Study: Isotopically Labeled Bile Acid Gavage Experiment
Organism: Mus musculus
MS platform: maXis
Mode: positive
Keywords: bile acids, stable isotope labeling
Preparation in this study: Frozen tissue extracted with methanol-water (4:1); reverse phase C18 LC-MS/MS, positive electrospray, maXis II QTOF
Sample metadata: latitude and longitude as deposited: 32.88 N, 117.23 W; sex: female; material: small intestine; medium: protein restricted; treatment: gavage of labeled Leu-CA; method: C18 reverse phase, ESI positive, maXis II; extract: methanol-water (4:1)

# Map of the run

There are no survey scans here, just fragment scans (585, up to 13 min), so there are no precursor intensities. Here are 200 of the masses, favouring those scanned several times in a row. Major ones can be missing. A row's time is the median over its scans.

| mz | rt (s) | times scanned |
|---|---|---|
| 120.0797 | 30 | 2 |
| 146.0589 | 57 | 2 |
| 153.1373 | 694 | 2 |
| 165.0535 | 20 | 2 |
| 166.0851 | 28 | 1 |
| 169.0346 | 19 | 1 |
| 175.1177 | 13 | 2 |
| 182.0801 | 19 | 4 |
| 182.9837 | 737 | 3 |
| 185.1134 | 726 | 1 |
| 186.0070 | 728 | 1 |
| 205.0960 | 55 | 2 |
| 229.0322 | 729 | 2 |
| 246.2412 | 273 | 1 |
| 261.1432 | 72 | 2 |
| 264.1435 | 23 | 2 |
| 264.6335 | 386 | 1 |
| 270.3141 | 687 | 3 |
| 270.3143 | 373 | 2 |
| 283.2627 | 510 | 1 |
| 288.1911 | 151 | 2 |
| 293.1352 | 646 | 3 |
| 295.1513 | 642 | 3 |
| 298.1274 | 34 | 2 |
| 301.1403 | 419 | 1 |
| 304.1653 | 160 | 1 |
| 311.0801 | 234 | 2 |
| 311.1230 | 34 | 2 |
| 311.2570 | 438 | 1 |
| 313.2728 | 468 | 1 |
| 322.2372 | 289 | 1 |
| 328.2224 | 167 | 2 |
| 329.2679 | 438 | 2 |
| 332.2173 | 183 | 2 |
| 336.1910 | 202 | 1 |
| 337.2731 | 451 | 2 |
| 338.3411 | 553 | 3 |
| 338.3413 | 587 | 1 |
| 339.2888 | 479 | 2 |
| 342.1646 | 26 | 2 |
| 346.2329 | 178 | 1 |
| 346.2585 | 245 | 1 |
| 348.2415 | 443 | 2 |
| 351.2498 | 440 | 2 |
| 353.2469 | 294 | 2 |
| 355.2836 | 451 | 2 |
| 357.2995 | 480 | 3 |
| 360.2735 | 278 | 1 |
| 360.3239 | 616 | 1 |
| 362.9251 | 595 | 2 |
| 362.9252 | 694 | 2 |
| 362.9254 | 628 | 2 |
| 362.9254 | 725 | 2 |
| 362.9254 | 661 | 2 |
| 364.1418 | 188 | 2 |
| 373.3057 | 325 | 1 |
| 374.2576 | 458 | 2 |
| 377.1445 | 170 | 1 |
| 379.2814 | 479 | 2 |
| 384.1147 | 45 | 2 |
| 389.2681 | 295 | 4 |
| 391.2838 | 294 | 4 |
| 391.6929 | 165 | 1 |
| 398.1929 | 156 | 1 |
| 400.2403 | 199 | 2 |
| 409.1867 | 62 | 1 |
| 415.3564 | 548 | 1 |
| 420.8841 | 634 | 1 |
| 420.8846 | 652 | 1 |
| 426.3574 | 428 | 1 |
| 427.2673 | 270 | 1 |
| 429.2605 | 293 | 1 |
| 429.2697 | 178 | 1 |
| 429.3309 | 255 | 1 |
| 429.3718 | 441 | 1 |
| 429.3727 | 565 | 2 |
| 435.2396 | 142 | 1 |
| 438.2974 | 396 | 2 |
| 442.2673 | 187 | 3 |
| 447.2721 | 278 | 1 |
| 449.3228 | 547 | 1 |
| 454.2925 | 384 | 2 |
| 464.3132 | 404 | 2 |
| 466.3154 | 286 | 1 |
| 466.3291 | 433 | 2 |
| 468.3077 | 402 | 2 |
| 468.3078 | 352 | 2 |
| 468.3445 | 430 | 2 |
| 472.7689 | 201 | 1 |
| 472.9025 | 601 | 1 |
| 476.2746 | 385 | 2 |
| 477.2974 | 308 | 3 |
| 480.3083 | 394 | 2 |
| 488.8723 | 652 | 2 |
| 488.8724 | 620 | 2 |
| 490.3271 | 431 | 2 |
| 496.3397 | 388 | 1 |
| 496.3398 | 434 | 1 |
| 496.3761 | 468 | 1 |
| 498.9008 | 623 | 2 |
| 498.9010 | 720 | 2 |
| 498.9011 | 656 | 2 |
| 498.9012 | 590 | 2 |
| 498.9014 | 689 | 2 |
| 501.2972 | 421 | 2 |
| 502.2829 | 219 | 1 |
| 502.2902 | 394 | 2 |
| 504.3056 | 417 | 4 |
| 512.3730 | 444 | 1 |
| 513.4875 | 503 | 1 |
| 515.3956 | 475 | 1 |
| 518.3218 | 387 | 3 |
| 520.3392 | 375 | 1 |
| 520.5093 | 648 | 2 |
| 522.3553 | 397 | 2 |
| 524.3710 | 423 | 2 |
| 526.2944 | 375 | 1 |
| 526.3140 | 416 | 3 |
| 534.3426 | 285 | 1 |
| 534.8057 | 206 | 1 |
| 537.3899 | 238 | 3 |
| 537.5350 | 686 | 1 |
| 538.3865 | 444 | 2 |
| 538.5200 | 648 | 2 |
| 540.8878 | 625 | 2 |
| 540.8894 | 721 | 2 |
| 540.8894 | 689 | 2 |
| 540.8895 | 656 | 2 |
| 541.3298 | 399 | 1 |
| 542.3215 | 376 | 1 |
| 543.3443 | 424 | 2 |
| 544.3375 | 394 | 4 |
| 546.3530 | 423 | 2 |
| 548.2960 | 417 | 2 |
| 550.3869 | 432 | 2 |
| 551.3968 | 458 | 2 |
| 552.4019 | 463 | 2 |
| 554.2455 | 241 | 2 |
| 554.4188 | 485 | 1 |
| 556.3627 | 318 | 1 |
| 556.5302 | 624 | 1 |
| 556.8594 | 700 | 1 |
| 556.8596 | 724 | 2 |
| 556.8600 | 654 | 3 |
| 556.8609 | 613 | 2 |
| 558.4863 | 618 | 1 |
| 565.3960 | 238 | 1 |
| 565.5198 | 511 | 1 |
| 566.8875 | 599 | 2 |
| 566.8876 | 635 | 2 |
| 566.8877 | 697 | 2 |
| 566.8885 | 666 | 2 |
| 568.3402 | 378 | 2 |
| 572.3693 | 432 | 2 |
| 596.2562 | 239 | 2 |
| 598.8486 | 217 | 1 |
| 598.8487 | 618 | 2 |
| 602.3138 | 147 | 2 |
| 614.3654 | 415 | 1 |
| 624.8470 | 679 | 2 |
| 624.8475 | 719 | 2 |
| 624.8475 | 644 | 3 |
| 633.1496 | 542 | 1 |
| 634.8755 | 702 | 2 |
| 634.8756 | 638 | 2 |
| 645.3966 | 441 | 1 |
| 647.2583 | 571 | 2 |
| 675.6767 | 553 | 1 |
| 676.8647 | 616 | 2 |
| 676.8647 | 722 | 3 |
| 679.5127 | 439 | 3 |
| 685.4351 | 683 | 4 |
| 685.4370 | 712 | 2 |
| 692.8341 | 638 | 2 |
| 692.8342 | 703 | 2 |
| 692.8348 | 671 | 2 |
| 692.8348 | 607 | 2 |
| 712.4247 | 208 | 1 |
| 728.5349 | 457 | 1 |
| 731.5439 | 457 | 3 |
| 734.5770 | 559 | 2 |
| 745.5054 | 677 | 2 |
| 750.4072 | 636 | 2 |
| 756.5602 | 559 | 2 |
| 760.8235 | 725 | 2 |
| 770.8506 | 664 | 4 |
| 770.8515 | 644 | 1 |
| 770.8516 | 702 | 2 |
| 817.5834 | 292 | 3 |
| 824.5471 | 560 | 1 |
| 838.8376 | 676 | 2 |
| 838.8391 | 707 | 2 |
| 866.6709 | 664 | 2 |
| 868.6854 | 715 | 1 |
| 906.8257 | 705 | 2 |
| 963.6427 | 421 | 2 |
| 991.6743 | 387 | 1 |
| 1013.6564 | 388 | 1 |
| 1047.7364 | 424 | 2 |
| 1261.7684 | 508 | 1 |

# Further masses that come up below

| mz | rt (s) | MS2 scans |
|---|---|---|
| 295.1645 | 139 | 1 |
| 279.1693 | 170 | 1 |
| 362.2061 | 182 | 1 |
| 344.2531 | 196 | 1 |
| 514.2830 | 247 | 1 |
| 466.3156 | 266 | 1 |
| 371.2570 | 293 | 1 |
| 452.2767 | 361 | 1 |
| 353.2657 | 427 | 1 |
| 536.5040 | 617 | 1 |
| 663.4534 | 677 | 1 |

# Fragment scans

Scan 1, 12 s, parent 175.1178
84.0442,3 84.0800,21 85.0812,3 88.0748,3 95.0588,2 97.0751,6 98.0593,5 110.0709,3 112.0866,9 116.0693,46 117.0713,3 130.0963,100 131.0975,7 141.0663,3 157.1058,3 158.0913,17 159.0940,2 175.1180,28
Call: Losses from the precursor: NH3 to 158.0913, CH3NO to 130.0963. Fragment formulas: 130.0963 C5H12N3O+, 116.0693 C5H10NO2+. [M+H]+ of C6H14N4O2, probably Arginine, NC(N)=NCCCC(N)C(=O)O.
Candidates for C6H14N4O2 [M+H]+, with the chance of each:
Arginine, NC(N)=NCCCC(N)C(=O)O 0.89
not listed 0.11

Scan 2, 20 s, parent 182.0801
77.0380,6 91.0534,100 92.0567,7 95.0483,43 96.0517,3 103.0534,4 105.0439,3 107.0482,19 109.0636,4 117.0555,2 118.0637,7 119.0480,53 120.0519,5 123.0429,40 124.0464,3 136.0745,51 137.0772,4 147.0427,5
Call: Fragments: 136.0745 C8H10NO+, 119.0480 C8H7O+, 91.0534 C7H7+. [M+H]+, C9H11NO3, NC(Cc1ccc(O)cc1)C(=O)O, Tyrosine [level 2]

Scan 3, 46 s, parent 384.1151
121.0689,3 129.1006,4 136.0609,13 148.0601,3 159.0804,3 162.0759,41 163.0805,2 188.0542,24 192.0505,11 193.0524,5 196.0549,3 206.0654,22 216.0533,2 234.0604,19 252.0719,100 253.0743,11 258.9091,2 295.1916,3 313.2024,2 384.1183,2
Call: Fragments: 234.0604 C9H8N5O3+, 162.0759 C7H8N5+. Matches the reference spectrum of S-N6-succinyladenosine. Formula C14H17N5O8, ion [M+H]+, structure O=C(O)CC(Nc1ncnc2c1ncn2C1OC(CO)C(O)C1O)C(=O)O. (Purine nucleosides)

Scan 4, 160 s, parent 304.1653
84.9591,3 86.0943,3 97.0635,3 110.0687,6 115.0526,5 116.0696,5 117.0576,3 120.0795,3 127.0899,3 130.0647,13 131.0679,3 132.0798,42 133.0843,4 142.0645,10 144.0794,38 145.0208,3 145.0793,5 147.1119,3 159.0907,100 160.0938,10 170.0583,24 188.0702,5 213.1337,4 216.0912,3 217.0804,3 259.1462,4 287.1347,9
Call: Peaks explained: 159.0907 C10H11N2+, 144.0794 C10H10N+, 132.0798 C9H10N+. Likely tryptophylvaline, CC(C)C(NC(=O)C(N)Cc1c[nH]c2ccccc12)C(=O)O or a close isomer (C16H21N3O3, [M+H]+). Likely class: Carboxylic acids and derivatives.

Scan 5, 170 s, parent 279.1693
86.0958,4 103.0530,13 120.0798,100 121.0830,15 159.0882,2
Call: Fragments: 120.0798 C8H10N+, 103.0530 C8H7+. [M+H]+ of C15H22N2O3; a weak lead is 2-[[(2S)-2-amino-3-phenylpropanoyl]amino]hexanoic acid, CCCCC(NC(=O)C(N)Cc1ccccc1)C(=O)O or something close to it.

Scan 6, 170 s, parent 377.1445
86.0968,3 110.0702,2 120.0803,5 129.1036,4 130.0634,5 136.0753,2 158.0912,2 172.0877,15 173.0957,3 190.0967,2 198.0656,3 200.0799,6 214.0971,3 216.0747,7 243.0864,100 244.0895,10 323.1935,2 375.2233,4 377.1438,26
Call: Assigned product ions: 243.0864 C12H11N4O2+, 216.0747 C11H10N3O2+, 200.0799 C11H10N3O+, 130.0634 C9H8N+. Riboflavin, Cc1cc2nc3c(=O)[nH]c(=O)nc-3n(CC(O)C(O)C(O)CO)c2cc1C; C17H20N4O6, [M+H]+. No standard was run. Likely class: Pteridines and derivatives.
Candidates for C17H20N4O6 [M+H]+, with the chance of each:
Riboflavin, Cc1cc2nc3c(=O)[nH]c(=O)nc-3n(CC(O)C(O)C(O)CO)c2cc1C 0.92
not listed 0.08

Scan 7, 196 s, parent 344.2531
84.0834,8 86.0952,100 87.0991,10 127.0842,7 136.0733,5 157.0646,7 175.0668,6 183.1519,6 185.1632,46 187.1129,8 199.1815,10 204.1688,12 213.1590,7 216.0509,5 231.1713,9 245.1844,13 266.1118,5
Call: Fragment formulas: 245.1844 C12H25N2O3+, 204.1688 C9H22N3O2+, 185.1632 C10H21N2O+, 86.0952 C5H12N+. [M+H]+ of C17H33N3O4; a weak lead is Val-Leu-Ile, CCC(C)C(NC(=O)C(CC(C)C)NC(=O)C(N)C(C)C)C(=O)O or something close to it. Likely class: Polypeptides.

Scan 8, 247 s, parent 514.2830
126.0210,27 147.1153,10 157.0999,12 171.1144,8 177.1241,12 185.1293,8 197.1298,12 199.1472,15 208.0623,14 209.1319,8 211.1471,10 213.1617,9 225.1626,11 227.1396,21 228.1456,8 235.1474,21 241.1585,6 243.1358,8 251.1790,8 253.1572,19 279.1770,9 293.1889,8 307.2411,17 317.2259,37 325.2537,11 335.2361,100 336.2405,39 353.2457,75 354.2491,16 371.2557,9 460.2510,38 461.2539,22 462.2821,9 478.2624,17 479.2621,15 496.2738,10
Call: Fragments: 353.2457 C24H33O2+, 317.2259 C21H33S+, 126.0210 C2H8NO3S+. [M+H]+ of C26H43NO7S; best candidate, uncertain: 7-oxo-taurodeoxycholate, CC(CCC(=O)NCCS(=O)(=O)O)C1CCC2C3C(=O)CC4CC(O)CCC4(C)C3CC(O)C12C. Likely class: Steroids and steroid derivatives.
Candidates for C26H43NO7S [M+H]+, with the chance of each:
7-oxo-taurodeoxycholate, CC(CCC(=O)NCCS(=O)(=O)O)C1CCC2C3C(=O)CC4CC(O)CCC4(C)C3CC(O)C12C 0.69
not listed 0.31

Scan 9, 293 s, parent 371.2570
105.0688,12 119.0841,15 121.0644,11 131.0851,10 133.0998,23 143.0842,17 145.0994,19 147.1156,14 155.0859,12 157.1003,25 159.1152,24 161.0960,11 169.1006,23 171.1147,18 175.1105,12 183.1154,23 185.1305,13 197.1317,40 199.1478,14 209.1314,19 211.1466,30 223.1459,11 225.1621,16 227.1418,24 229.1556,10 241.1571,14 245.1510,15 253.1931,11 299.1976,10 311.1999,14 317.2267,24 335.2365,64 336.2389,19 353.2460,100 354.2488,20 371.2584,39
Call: Fragments: 353.2460 C24H33O2+, 227.1418 C16H19O+, 211.1466 C16H19+, 197.1317 C15H17+, 159.1152 C12H15+, 157.1003 C12H13+. [M+H-2H2O]+ of C24H38O5; a weak lead is 3-Dehydrocholic acid, CC(CCC(=O)O)C1CCC2C3C(O)CC4CC(=O)CCC4(C)C3CC(O)C12C or something close to it. Likely class: Steroids and steroid derivatives.
Candidates for C24H38O5 [M+H-2H2O]+, with the chance of each:
3-Dehydrocholic acid, CC(CCC(=O)O)C1CCC2C3C(O)CC4CC(=O)CCC4(C)C3CC(O)C12C 0.20
not listed 0.80

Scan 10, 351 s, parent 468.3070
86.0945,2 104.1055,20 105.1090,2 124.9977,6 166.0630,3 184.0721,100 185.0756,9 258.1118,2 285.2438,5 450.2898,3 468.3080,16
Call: Fragments: 184.0721 C5H15NO4P+, 104.1055 C5H14NO+. Lipid: LPC 14:0 (C22H46NO7P, [M+H]+).

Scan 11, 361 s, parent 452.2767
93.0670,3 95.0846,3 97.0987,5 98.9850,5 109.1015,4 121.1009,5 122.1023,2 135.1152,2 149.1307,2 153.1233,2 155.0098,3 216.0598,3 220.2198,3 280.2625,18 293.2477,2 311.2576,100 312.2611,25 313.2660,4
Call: Assigned ions: 280.2625 C18H34NO+, 121.1009 C9H13+. Level 3: LPE 16:1 | C21H42NO7P | [M+H]+.

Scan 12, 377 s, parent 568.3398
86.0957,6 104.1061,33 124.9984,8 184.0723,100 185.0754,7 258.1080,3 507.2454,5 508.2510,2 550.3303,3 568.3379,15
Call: lysophosphatidylcholine; LPC 22:6; C30H50NO7P; [M+H]+.

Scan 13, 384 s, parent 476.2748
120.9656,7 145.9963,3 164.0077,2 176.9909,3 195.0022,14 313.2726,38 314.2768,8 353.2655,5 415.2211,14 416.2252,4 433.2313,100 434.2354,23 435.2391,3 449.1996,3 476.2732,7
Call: Assigned ions: 433.2313 C19H39NaO7P+, 313.2726 C19H37O3+. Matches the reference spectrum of LPE 16:0: C21H44NO7P, ion [M+Na]+. The spectrum gives chain length, not branching or attachment site.

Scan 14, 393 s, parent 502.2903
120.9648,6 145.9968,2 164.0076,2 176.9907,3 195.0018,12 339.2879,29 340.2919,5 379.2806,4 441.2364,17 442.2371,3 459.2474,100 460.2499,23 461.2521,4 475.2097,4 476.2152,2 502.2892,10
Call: Fragments: 441.2364 C21H39NaO6P+, 339.2879 C21H39O3+. LPE 18:1, C23H46NO7P, [M+Na]+ (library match). The chain is known only by its carbons and double bonds.

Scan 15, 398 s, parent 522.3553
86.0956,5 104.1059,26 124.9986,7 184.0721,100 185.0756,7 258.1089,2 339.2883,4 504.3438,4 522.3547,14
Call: Assigned ions: 184.0721 C5H15NO4P+, 124.9986 C2H6O4P+, 104.1059 C5H14NO+. Lipid: LPC 18:1 (C26H52NO7P, [M+H]+).

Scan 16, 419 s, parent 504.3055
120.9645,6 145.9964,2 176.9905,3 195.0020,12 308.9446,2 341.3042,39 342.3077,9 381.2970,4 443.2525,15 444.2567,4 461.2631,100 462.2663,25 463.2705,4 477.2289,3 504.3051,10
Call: Fragments: 195.0020 C3H9NaO6P+, 176.9905 C3H7NaO5P+, 145.9964 C2H6NNaO3P+. C23H48NO7P, seen as [M+Na]+: LPE 18:0. The spectrum gives chain length, not branching or attachment site.

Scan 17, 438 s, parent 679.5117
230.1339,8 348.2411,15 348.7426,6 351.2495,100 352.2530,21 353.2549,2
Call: [2M+Na]+ of MG 16:1, C19H36O4. Another ion of the same compound would help confirm this.

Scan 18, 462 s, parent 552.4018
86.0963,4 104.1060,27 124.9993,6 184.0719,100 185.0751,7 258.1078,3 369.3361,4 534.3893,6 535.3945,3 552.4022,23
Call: Peaks explained: 184.0719 C5H15NO4P+, 104.1060 C5H14NO+. Fragments are those of a lysophosphatidylcholine. Mass fits LPC 20:0, C28H58NO7P, as [M+H]+. Branching and the place of the chain on the backbone are not determined.

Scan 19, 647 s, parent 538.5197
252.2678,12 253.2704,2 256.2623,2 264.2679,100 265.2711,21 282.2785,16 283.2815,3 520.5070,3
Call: Fragments: 264.2679 C18H34N+, 252.2678 C17H34N+. The fragments point to ceramide: Cer 18:1;O2/16:0, C34H67NO3, [M+H]+. Double-bond positions are not determined.

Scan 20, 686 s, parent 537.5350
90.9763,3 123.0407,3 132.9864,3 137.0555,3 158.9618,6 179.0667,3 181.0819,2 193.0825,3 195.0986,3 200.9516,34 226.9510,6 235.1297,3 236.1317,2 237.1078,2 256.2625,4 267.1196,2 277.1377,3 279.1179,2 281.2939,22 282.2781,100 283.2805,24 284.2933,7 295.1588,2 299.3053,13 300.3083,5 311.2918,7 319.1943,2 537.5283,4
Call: [M+H]+ of C34H68N2O2; a weak lead is N-[2-(hexadecanoylamino)ethyl]hexadecanamide, CCCCCCCCCCCCCCCC(=O)NCCNC(=O)CCCCCCCCCCCCCCC or something close to it. Likely class: Fatty Acyls. This scan alone may not settle the call.

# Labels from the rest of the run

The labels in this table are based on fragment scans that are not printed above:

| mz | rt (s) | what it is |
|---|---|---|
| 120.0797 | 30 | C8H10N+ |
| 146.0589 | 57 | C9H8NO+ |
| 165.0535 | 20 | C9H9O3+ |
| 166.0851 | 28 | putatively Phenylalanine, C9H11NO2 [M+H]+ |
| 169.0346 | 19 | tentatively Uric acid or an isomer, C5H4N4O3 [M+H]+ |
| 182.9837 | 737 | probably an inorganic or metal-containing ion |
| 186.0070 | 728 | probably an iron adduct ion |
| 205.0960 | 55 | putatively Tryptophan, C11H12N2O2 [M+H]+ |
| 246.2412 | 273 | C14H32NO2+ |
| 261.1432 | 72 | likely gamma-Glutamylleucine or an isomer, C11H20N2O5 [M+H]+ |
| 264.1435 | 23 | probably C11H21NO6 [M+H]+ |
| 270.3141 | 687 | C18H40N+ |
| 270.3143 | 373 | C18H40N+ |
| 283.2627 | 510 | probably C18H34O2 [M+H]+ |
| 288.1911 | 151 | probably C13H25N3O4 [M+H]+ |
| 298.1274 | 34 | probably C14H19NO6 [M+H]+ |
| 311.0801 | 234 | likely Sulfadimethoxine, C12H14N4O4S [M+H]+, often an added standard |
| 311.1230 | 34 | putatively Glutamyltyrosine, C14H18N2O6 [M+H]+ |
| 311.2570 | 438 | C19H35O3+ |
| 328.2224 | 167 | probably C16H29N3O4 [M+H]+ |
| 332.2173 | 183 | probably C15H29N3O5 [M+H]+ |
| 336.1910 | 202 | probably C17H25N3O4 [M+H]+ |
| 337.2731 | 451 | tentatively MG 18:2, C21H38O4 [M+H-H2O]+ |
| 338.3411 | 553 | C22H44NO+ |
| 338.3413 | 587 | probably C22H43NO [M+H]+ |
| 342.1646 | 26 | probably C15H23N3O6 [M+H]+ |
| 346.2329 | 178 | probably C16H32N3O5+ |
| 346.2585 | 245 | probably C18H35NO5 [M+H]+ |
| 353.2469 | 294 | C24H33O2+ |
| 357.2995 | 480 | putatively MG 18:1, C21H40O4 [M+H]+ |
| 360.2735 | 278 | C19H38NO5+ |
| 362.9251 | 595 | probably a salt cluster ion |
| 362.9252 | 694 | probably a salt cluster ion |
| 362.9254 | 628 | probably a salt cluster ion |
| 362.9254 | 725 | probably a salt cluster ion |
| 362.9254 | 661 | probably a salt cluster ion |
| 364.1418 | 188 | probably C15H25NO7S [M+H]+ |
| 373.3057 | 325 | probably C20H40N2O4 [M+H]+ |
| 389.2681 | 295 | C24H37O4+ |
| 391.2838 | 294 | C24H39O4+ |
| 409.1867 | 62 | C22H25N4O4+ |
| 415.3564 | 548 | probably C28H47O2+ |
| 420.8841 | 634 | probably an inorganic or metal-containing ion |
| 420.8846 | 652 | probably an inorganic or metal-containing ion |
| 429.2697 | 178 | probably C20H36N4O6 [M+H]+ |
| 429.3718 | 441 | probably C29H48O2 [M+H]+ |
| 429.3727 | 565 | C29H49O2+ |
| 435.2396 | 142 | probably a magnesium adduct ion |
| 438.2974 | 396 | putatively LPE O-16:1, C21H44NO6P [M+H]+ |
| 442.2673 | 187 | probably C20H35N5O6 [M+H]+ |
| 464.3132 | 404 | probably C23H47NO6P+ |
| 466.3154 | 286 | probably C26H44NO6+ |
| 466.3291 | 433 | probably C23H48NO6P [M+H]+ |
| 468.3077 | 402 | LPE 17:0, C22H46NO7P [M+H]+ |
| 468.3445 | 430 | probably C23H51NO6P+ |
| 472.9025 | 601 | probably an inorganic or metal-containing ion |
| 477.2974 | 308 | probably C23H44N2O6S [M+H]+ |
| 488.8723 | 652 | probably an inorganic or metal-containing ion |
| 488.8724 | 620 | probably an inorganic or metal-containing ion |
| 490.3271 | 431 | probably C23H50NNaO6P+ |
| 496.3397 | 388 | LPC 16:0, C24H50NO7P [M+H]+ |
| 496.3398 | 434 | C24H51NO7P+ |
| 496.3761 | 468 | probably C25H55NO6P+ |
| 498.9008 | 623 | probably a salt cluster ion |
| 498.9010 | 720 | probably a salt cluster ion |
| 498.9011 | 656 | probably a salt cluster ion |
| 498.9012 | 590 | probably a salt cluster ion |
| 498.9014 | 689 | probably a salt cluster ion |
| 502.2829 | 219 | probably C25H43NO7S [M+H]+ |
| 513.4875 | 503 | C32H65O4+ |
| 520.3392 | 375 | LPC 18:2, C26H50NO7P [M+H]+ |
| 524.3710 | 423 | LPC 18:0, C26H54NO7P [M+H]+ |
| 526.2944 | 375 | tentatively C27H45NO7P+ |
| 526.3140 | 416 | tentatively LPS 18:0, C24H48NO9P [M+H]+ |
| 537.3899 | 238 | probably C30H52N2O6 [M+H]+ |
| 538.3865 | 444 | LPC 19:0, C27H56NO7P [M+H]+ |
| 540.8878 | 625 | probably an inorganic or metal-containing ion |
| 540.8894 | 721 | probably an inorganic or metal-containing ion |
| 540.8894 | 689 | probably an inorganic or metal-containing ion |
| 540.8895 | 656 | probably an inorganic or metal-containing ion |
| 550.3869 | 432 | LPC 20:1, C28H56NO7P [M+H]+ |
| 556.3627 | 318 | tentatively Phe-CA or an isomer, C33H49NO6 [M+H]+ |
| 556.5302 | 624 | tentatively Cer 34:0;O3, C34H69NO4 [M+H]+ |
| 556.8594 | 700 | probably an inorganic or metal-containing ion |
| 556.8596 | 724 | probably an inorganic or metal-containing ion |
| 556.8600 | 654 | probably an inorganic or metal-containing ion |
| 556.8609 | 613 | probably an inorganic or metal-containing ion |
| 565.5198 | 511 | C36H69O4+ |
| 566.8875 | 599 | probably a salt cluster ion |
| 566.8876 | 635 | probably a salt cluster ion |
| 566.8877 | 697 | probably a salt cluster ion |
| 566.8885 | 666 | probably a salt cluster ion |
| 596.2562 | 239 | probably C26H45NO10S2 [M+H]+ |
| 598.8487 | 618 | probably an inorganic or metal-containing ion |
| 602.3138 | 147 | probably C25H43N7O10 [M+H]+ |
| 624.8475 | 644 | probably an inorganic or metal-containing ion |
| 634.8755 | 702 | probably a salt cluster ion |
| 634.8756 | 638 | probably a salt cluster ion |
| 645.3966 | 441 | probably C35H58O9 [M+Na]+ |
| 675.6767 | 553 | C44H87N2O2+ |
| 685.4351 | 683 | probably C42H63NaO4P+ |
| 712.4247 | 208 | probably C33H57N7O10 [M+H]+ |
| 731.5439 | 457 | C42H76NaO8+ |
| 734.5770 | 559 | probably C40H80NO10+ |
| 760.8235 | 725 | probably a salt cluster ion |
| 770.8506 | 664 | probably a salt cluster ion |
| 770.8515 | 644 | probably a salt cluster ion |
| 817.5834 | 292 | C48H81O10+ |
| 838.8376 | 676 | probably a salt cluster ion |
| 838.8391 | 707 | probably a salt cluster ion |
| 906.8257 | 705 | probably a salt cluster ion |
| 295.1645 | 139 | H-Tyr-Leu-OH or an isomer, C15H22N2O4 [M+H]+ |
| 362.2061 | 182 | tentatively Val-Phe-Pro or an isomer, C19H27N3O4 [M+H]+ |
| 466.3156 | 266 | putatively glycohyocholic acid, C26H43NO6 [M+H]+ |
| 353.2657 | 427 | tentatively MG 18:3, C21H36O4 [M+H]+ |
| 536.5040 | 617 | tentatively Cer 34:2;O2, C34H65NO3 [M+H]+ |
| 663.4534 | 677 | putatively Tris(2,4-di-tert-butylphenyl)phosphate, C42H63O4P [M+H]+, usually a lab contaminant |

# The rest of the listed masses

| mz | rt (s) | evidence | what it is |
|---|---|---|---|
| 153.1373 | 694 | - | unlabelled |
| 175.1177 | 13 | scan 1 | likely Arginine, C6H14N4O2 [M+H]+ |
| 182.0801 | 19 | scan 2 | putatively Tyrosine, C9H11NO3 [M+H]+ |
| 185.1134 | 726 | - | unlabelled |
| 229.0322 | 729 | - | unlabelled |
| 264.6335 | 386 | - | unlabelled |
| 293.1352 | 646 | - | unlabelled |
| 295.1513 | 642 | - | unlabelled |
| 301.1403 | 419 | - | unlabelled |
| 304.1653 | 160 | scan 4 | likely tryptophylvaline or an isomer, C16H21N3O3 [M+H]+ |
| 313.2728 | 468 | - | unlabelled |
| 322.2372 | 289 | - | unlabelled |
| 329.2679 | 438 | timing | probably [M+H]+ of the molecule that gives 679.5127 (likely MG 16:1) |
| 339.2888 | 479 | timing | probably [M+H-H2O]+ of the molecule that gives 357.2995 (putatively MG 18:1) |
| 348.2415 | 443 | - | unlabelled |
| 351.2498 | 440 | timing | probably [M+Na]+ of the molecule that gives 679.5127 (likely MG 16:1) |
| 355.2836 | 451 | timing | probably [M+H]+ of the molecule that gives 337.2731 (tentatively MG 18:2) |
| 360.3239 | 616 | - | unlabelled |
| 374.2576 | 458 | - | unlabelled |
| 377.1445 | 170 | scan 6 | Riboflavin, C17H20N4O6 [M+H]+ |
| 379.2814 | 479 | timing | probably [M+Na]+ of the molecule that gives 357.2995 (putatively MG 18:1) |
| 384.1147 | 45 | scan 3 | putatively S-N6-succinyladenosine, C14H17N5O8 [M+H]+ |
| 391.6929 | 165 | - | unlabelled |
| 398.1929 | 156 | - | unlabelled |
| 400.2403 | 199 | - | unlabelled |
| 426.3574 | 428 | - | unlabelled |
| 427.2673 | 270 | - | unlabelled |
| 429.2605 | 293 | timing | probably [M+Na]+ of the molecule that gives 371.2570 (tentatively 3-Dehydrocholic acid or an isomer) |
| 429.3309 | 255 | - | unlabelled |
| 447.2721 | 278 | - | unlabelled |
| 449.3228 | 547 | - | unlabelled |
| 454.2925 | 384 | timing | probably [M+H]+ of the molecule that gives 476.2746 (putatively LPE 16:0) |
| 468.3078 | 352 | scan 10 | LPC 14:0, C22H46NO7P [M+H]+ |
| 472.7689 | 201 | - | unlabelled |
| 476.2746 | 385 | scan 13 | putatively LPE 16:0, C21H44NO7P [M+Na]+ |
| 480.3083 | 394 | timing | probably [M+H]+ of the molecule that gives 502.2902 (putatively LPE 18:1) |
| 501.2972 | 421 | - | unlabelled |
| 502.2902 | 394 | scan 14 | putatively LPE 18:1, C23H46NO7P [M+Na]+ |
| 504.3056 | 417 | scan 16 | putatively LPE 18:0, C23H48NO7P [M+Na]+ |
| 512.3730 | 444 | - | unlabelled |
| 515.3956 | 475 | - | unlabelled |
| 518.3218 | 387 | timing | probably [M+Na]+ of the molecule that gives 496.3397 (LPC 16:0) |
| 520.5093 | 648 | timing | probably [M+H-H2O]+ of the molecule that gives 538.5200 (Cer 18:1;O2/16:0) |
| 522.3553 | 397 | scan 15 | LPC 18:1, C26H52NO7P [M+H]+ |
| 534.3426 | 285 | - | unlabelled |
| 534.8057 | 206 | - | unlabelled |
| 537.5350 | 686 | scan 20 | tentatively N-[2-(hexadecanoylamino)ethyl]hexadecanamide or an isomer, C34H68N2O2 [M+H]+, usually a lab contaminant |
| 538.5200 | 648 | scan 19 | Cer 18:1;O2/16:0, C34H67NO3 [M+H]+ |
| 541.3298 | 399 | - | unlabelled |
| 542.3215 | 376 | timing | probably [M+Na]+ of the molecule that gives 520.3392 (LPC 18:2) |
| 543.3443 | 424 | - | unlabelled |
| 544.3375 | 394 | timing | probably [M+Na]+ of the molecule that gives 522.3553 (LPC 18:1) |
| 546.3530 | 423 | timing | probably [M+Na]+ of the molecule that gives 524.3710 (LPC 18:0) |
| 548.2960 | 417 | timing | probably [M+Na]+ of the molecule that gives 526.3140 (tentatively LPS 18:0) |
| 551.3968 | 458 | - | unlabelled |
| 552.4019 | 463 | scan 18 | LPC 20:0, C28H58NO7P [M+H]+ |
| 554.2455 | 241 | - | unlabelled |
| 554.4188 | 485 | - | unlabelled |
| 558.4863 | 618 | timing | probably [M+Na]+ of the molecule that gives 536.5040 (tentatively Cer 34:2;O2) |
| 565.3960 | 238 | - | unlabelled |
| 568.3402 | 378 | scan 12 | LPC 22:6, C30H50NO7P [M+H]+ |
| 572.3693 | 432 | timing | probably [M+Na]+ of the molecule that gives 550.3869 (LPC 20:1) |
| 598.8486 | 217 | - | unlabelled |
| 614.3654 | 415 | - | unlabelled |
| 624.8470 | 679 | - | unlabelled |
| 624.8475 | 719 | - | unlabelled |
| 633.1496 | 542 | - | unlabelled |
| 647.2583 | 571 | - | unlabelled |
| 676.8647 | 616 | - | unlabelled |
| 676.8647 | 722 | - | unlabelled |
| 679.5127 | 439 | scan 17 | likely MG 16:1, C19H36O4 [2M+Na]+ |
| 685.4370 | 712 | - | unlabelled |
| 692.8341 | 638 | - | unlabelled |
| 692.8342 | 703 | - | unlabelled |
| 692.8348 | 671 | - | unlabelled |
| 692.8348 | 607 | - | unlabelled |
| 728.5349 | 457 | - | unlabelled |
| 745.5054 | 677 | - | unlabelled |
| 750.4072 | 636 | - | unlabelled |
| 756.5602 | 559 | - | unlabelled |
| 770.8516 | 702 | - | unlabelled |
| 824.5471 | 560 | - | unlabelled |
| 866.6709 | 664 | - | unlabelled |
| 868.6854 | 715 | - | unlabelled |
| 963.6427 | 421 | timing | probably [2M+H]+ of the molecule that gives 504.3056 (putatively LPE 18:0) |
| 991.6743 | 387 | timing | probably [2M+H]+ of the molecule that gives 496.3397 (LPC 16:0) |
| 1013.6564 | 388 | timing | probably [2M+Na]+ of the molecule that gives 496.3397 (LPC 16:0) |
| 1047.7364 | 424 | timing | probably [2M+H]+ of the molecule that gives 524.3710 (LPC 18:0) |
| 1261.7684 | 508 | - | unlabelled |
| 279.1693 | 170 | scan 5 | tentatively 2-[[(2S)-2-amino-3-phenylpropanoyl]amino]hexanoic acid or an isomer, C15H22N2O3 [M+H]+ |
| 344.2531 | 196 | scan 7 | tentatively Val-Leu-Ile or an isomer, C17H33N3O4 [M+H]+ |
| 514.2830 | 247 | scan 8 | tentatively 7-oxo-taurodeoxycholate, C26H43NO7S [M+H]+ |
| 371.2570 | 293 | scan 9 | tentatively 3-Dehydrocholic acid or an isomer, C24H38O5 [M+H-2H2O]+ |
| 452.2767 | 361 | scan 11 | LPE 16:1, C21H42NO7P [M+H]+ |

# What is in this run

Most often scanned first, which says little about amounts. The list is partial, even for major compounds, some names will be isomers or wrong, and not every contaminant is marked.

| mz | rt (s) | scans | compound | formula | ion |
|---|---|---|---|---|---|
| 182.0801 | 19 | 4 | putatively Tyrosine | C9H11NO3 | [M+H]+ |
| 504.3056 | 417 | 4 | putatively LPE 18:0 | C23H48NO7P | [M+Na]+ |
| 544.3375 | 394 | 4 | LPC 18:1 | C26H52NO7P | probably [M+Na]+ |
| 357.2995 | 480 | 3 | putatively MG 18:1 | C21H40O4 | [M+H]+ |
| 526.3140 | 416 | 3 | tentatively LPS 18:0 | C24H48NO9P | [M+H]+ |
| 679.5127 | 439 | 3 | likely MG 16:1 | C19H36O4 | [2M+Na]+ |
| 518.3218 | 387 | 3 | LPC 16:0 | C24H50NO7P | probably [M+Na]+ |
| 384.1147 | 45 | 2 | putatively S-N6-succinyladenosine | C14H17N5O8 | [M+H]+ |
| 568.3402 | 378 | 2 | LPC 22:6 | C30H50NO7P | [M+H]+ |
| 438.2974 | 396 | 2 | putatively LPE O-16:1 | C21H44NO6P | [M+H]+ |
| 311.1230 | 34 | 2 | putatively Glutamyltyrosine | C14H18N2O6 | [M+H]+ |
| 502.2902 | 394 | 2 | putatively LPE 18:1 | C23H46NO7P | [M+Na]+ |
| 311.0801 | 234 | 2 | likely Sulfadimethoxine, often an added standard | C12H14N4O4S | [M+H]+ |
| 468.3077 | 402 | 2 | LPE 17:0 | C22H46NO7P | [M+H]+ |
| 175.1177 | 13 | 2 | likely Arginine | C6H14N4O2 | [M+H]+ |
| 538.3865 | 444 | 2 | LPC 19:0 | C27H56NO7P | [M+H]+ |
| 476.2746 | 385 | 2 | putatively LPE 16:0 | C21H44NO7P | [M+Na]+ |
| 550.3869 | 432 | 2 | LPC 20:1 | C28H56NO7P | [M+H]+ |
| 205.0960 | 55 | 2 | putatively Tryptophan | C11H12N2O2 | [M+H]+ |
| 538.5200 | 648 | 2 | Cer 18:1;O2/16:0 | C34H67NO3 | [M+H]+ |
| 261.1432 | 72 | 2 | likely gamma-Glutamylleucine or an isomer | C11H20N2O5 | [M+H]+ |
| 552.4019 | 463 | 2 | LPC 20:0 | C28H58NO7P | [M+H]+ |
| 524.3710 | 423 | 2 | LPC 18:0 | C26H54NO7P | [M+H]+ |
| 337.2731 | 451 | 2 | tentatively MG 18:2 | C21H38O4 | [M+H-H2O]+ |
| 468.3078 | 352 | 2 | LPC 14:0 | C22H46NO7P | [M+H]+ |
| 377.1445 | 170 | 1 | Riboflavin | C17H20N4O6 | [M+H]+ |
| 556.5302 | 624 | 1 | tentatively Cer 34:0;O3 | C34H69NO4 | [M+H]+ |
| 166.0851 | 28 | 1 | putatively Phenylalanine | C9H11NO2 | [M+H]+ |
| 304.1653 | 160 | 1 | likely tryptophylvaline or an isomer | C16H21N3O3 | [M+H]+ |
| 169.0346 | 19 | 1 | tentatively Uric acid or an isomer | C5H4N4O3 | [M+H]+ |
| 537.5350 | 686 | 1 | tentatively N-[2-(hexadecanoylamino)ethyl]hexadecanamide or an isomer, usually a lab contaminant | C34H68N2O2 | [M+H]+ |
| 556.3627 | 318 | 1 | tentatively Phe-CA or an isomer | C33H49NO6 | [M+H]+ |
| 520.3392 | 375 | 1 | LPC 18:2 | C26H50NO7P | [M+H]+ |
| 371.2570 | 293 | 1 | tentatively 3-Dehydrocholic acid or an isomer | C24H38O5 | [M+H-2H2O]+ |
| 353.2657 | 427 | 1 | tentatively MG 18:3 | C21H36O4 | [M+H]+ |
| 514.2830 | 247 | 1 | tentatively 7-oxo-taurodeoxycholate | C26H43NO7S | [M+H]+ |
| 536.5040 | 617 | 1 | tentatively Cer 34:2;O2 | C34H65NO3 | [M+H]+ |
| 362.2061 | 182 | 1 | tentatively Val-Phe-Pro or an isomer | C19H27N3O4 | [M+H]+ |
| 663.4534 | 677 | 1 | putatively Tris(2,4-di-tert-butylphenyl)phosphate, usually a lab contaminant | C42H63O4P | [M+H]+ |
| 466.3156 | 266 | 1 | putatively glycohyocholic acid | C26H43NO6 | [M+H]+ |
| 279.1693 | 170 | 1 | tentatively 2-[[(2S)-2-amino-3-phenylpropanoyl]amino]hexanoic acid or an isomer | C15H22N2O3 | [M+H]+ |
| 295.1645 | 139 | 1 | H-Tyr-Leu-OH or an isomer | C15H22N2O4 | [M+H]+ |
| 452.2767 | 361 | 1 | LPE 16:1 | C21H42NO7P | [M+H]+ |
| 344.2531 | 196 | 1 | tentatively Val-Leu-Ile or an isomer | C17H33N3O4 | [M+H]+ |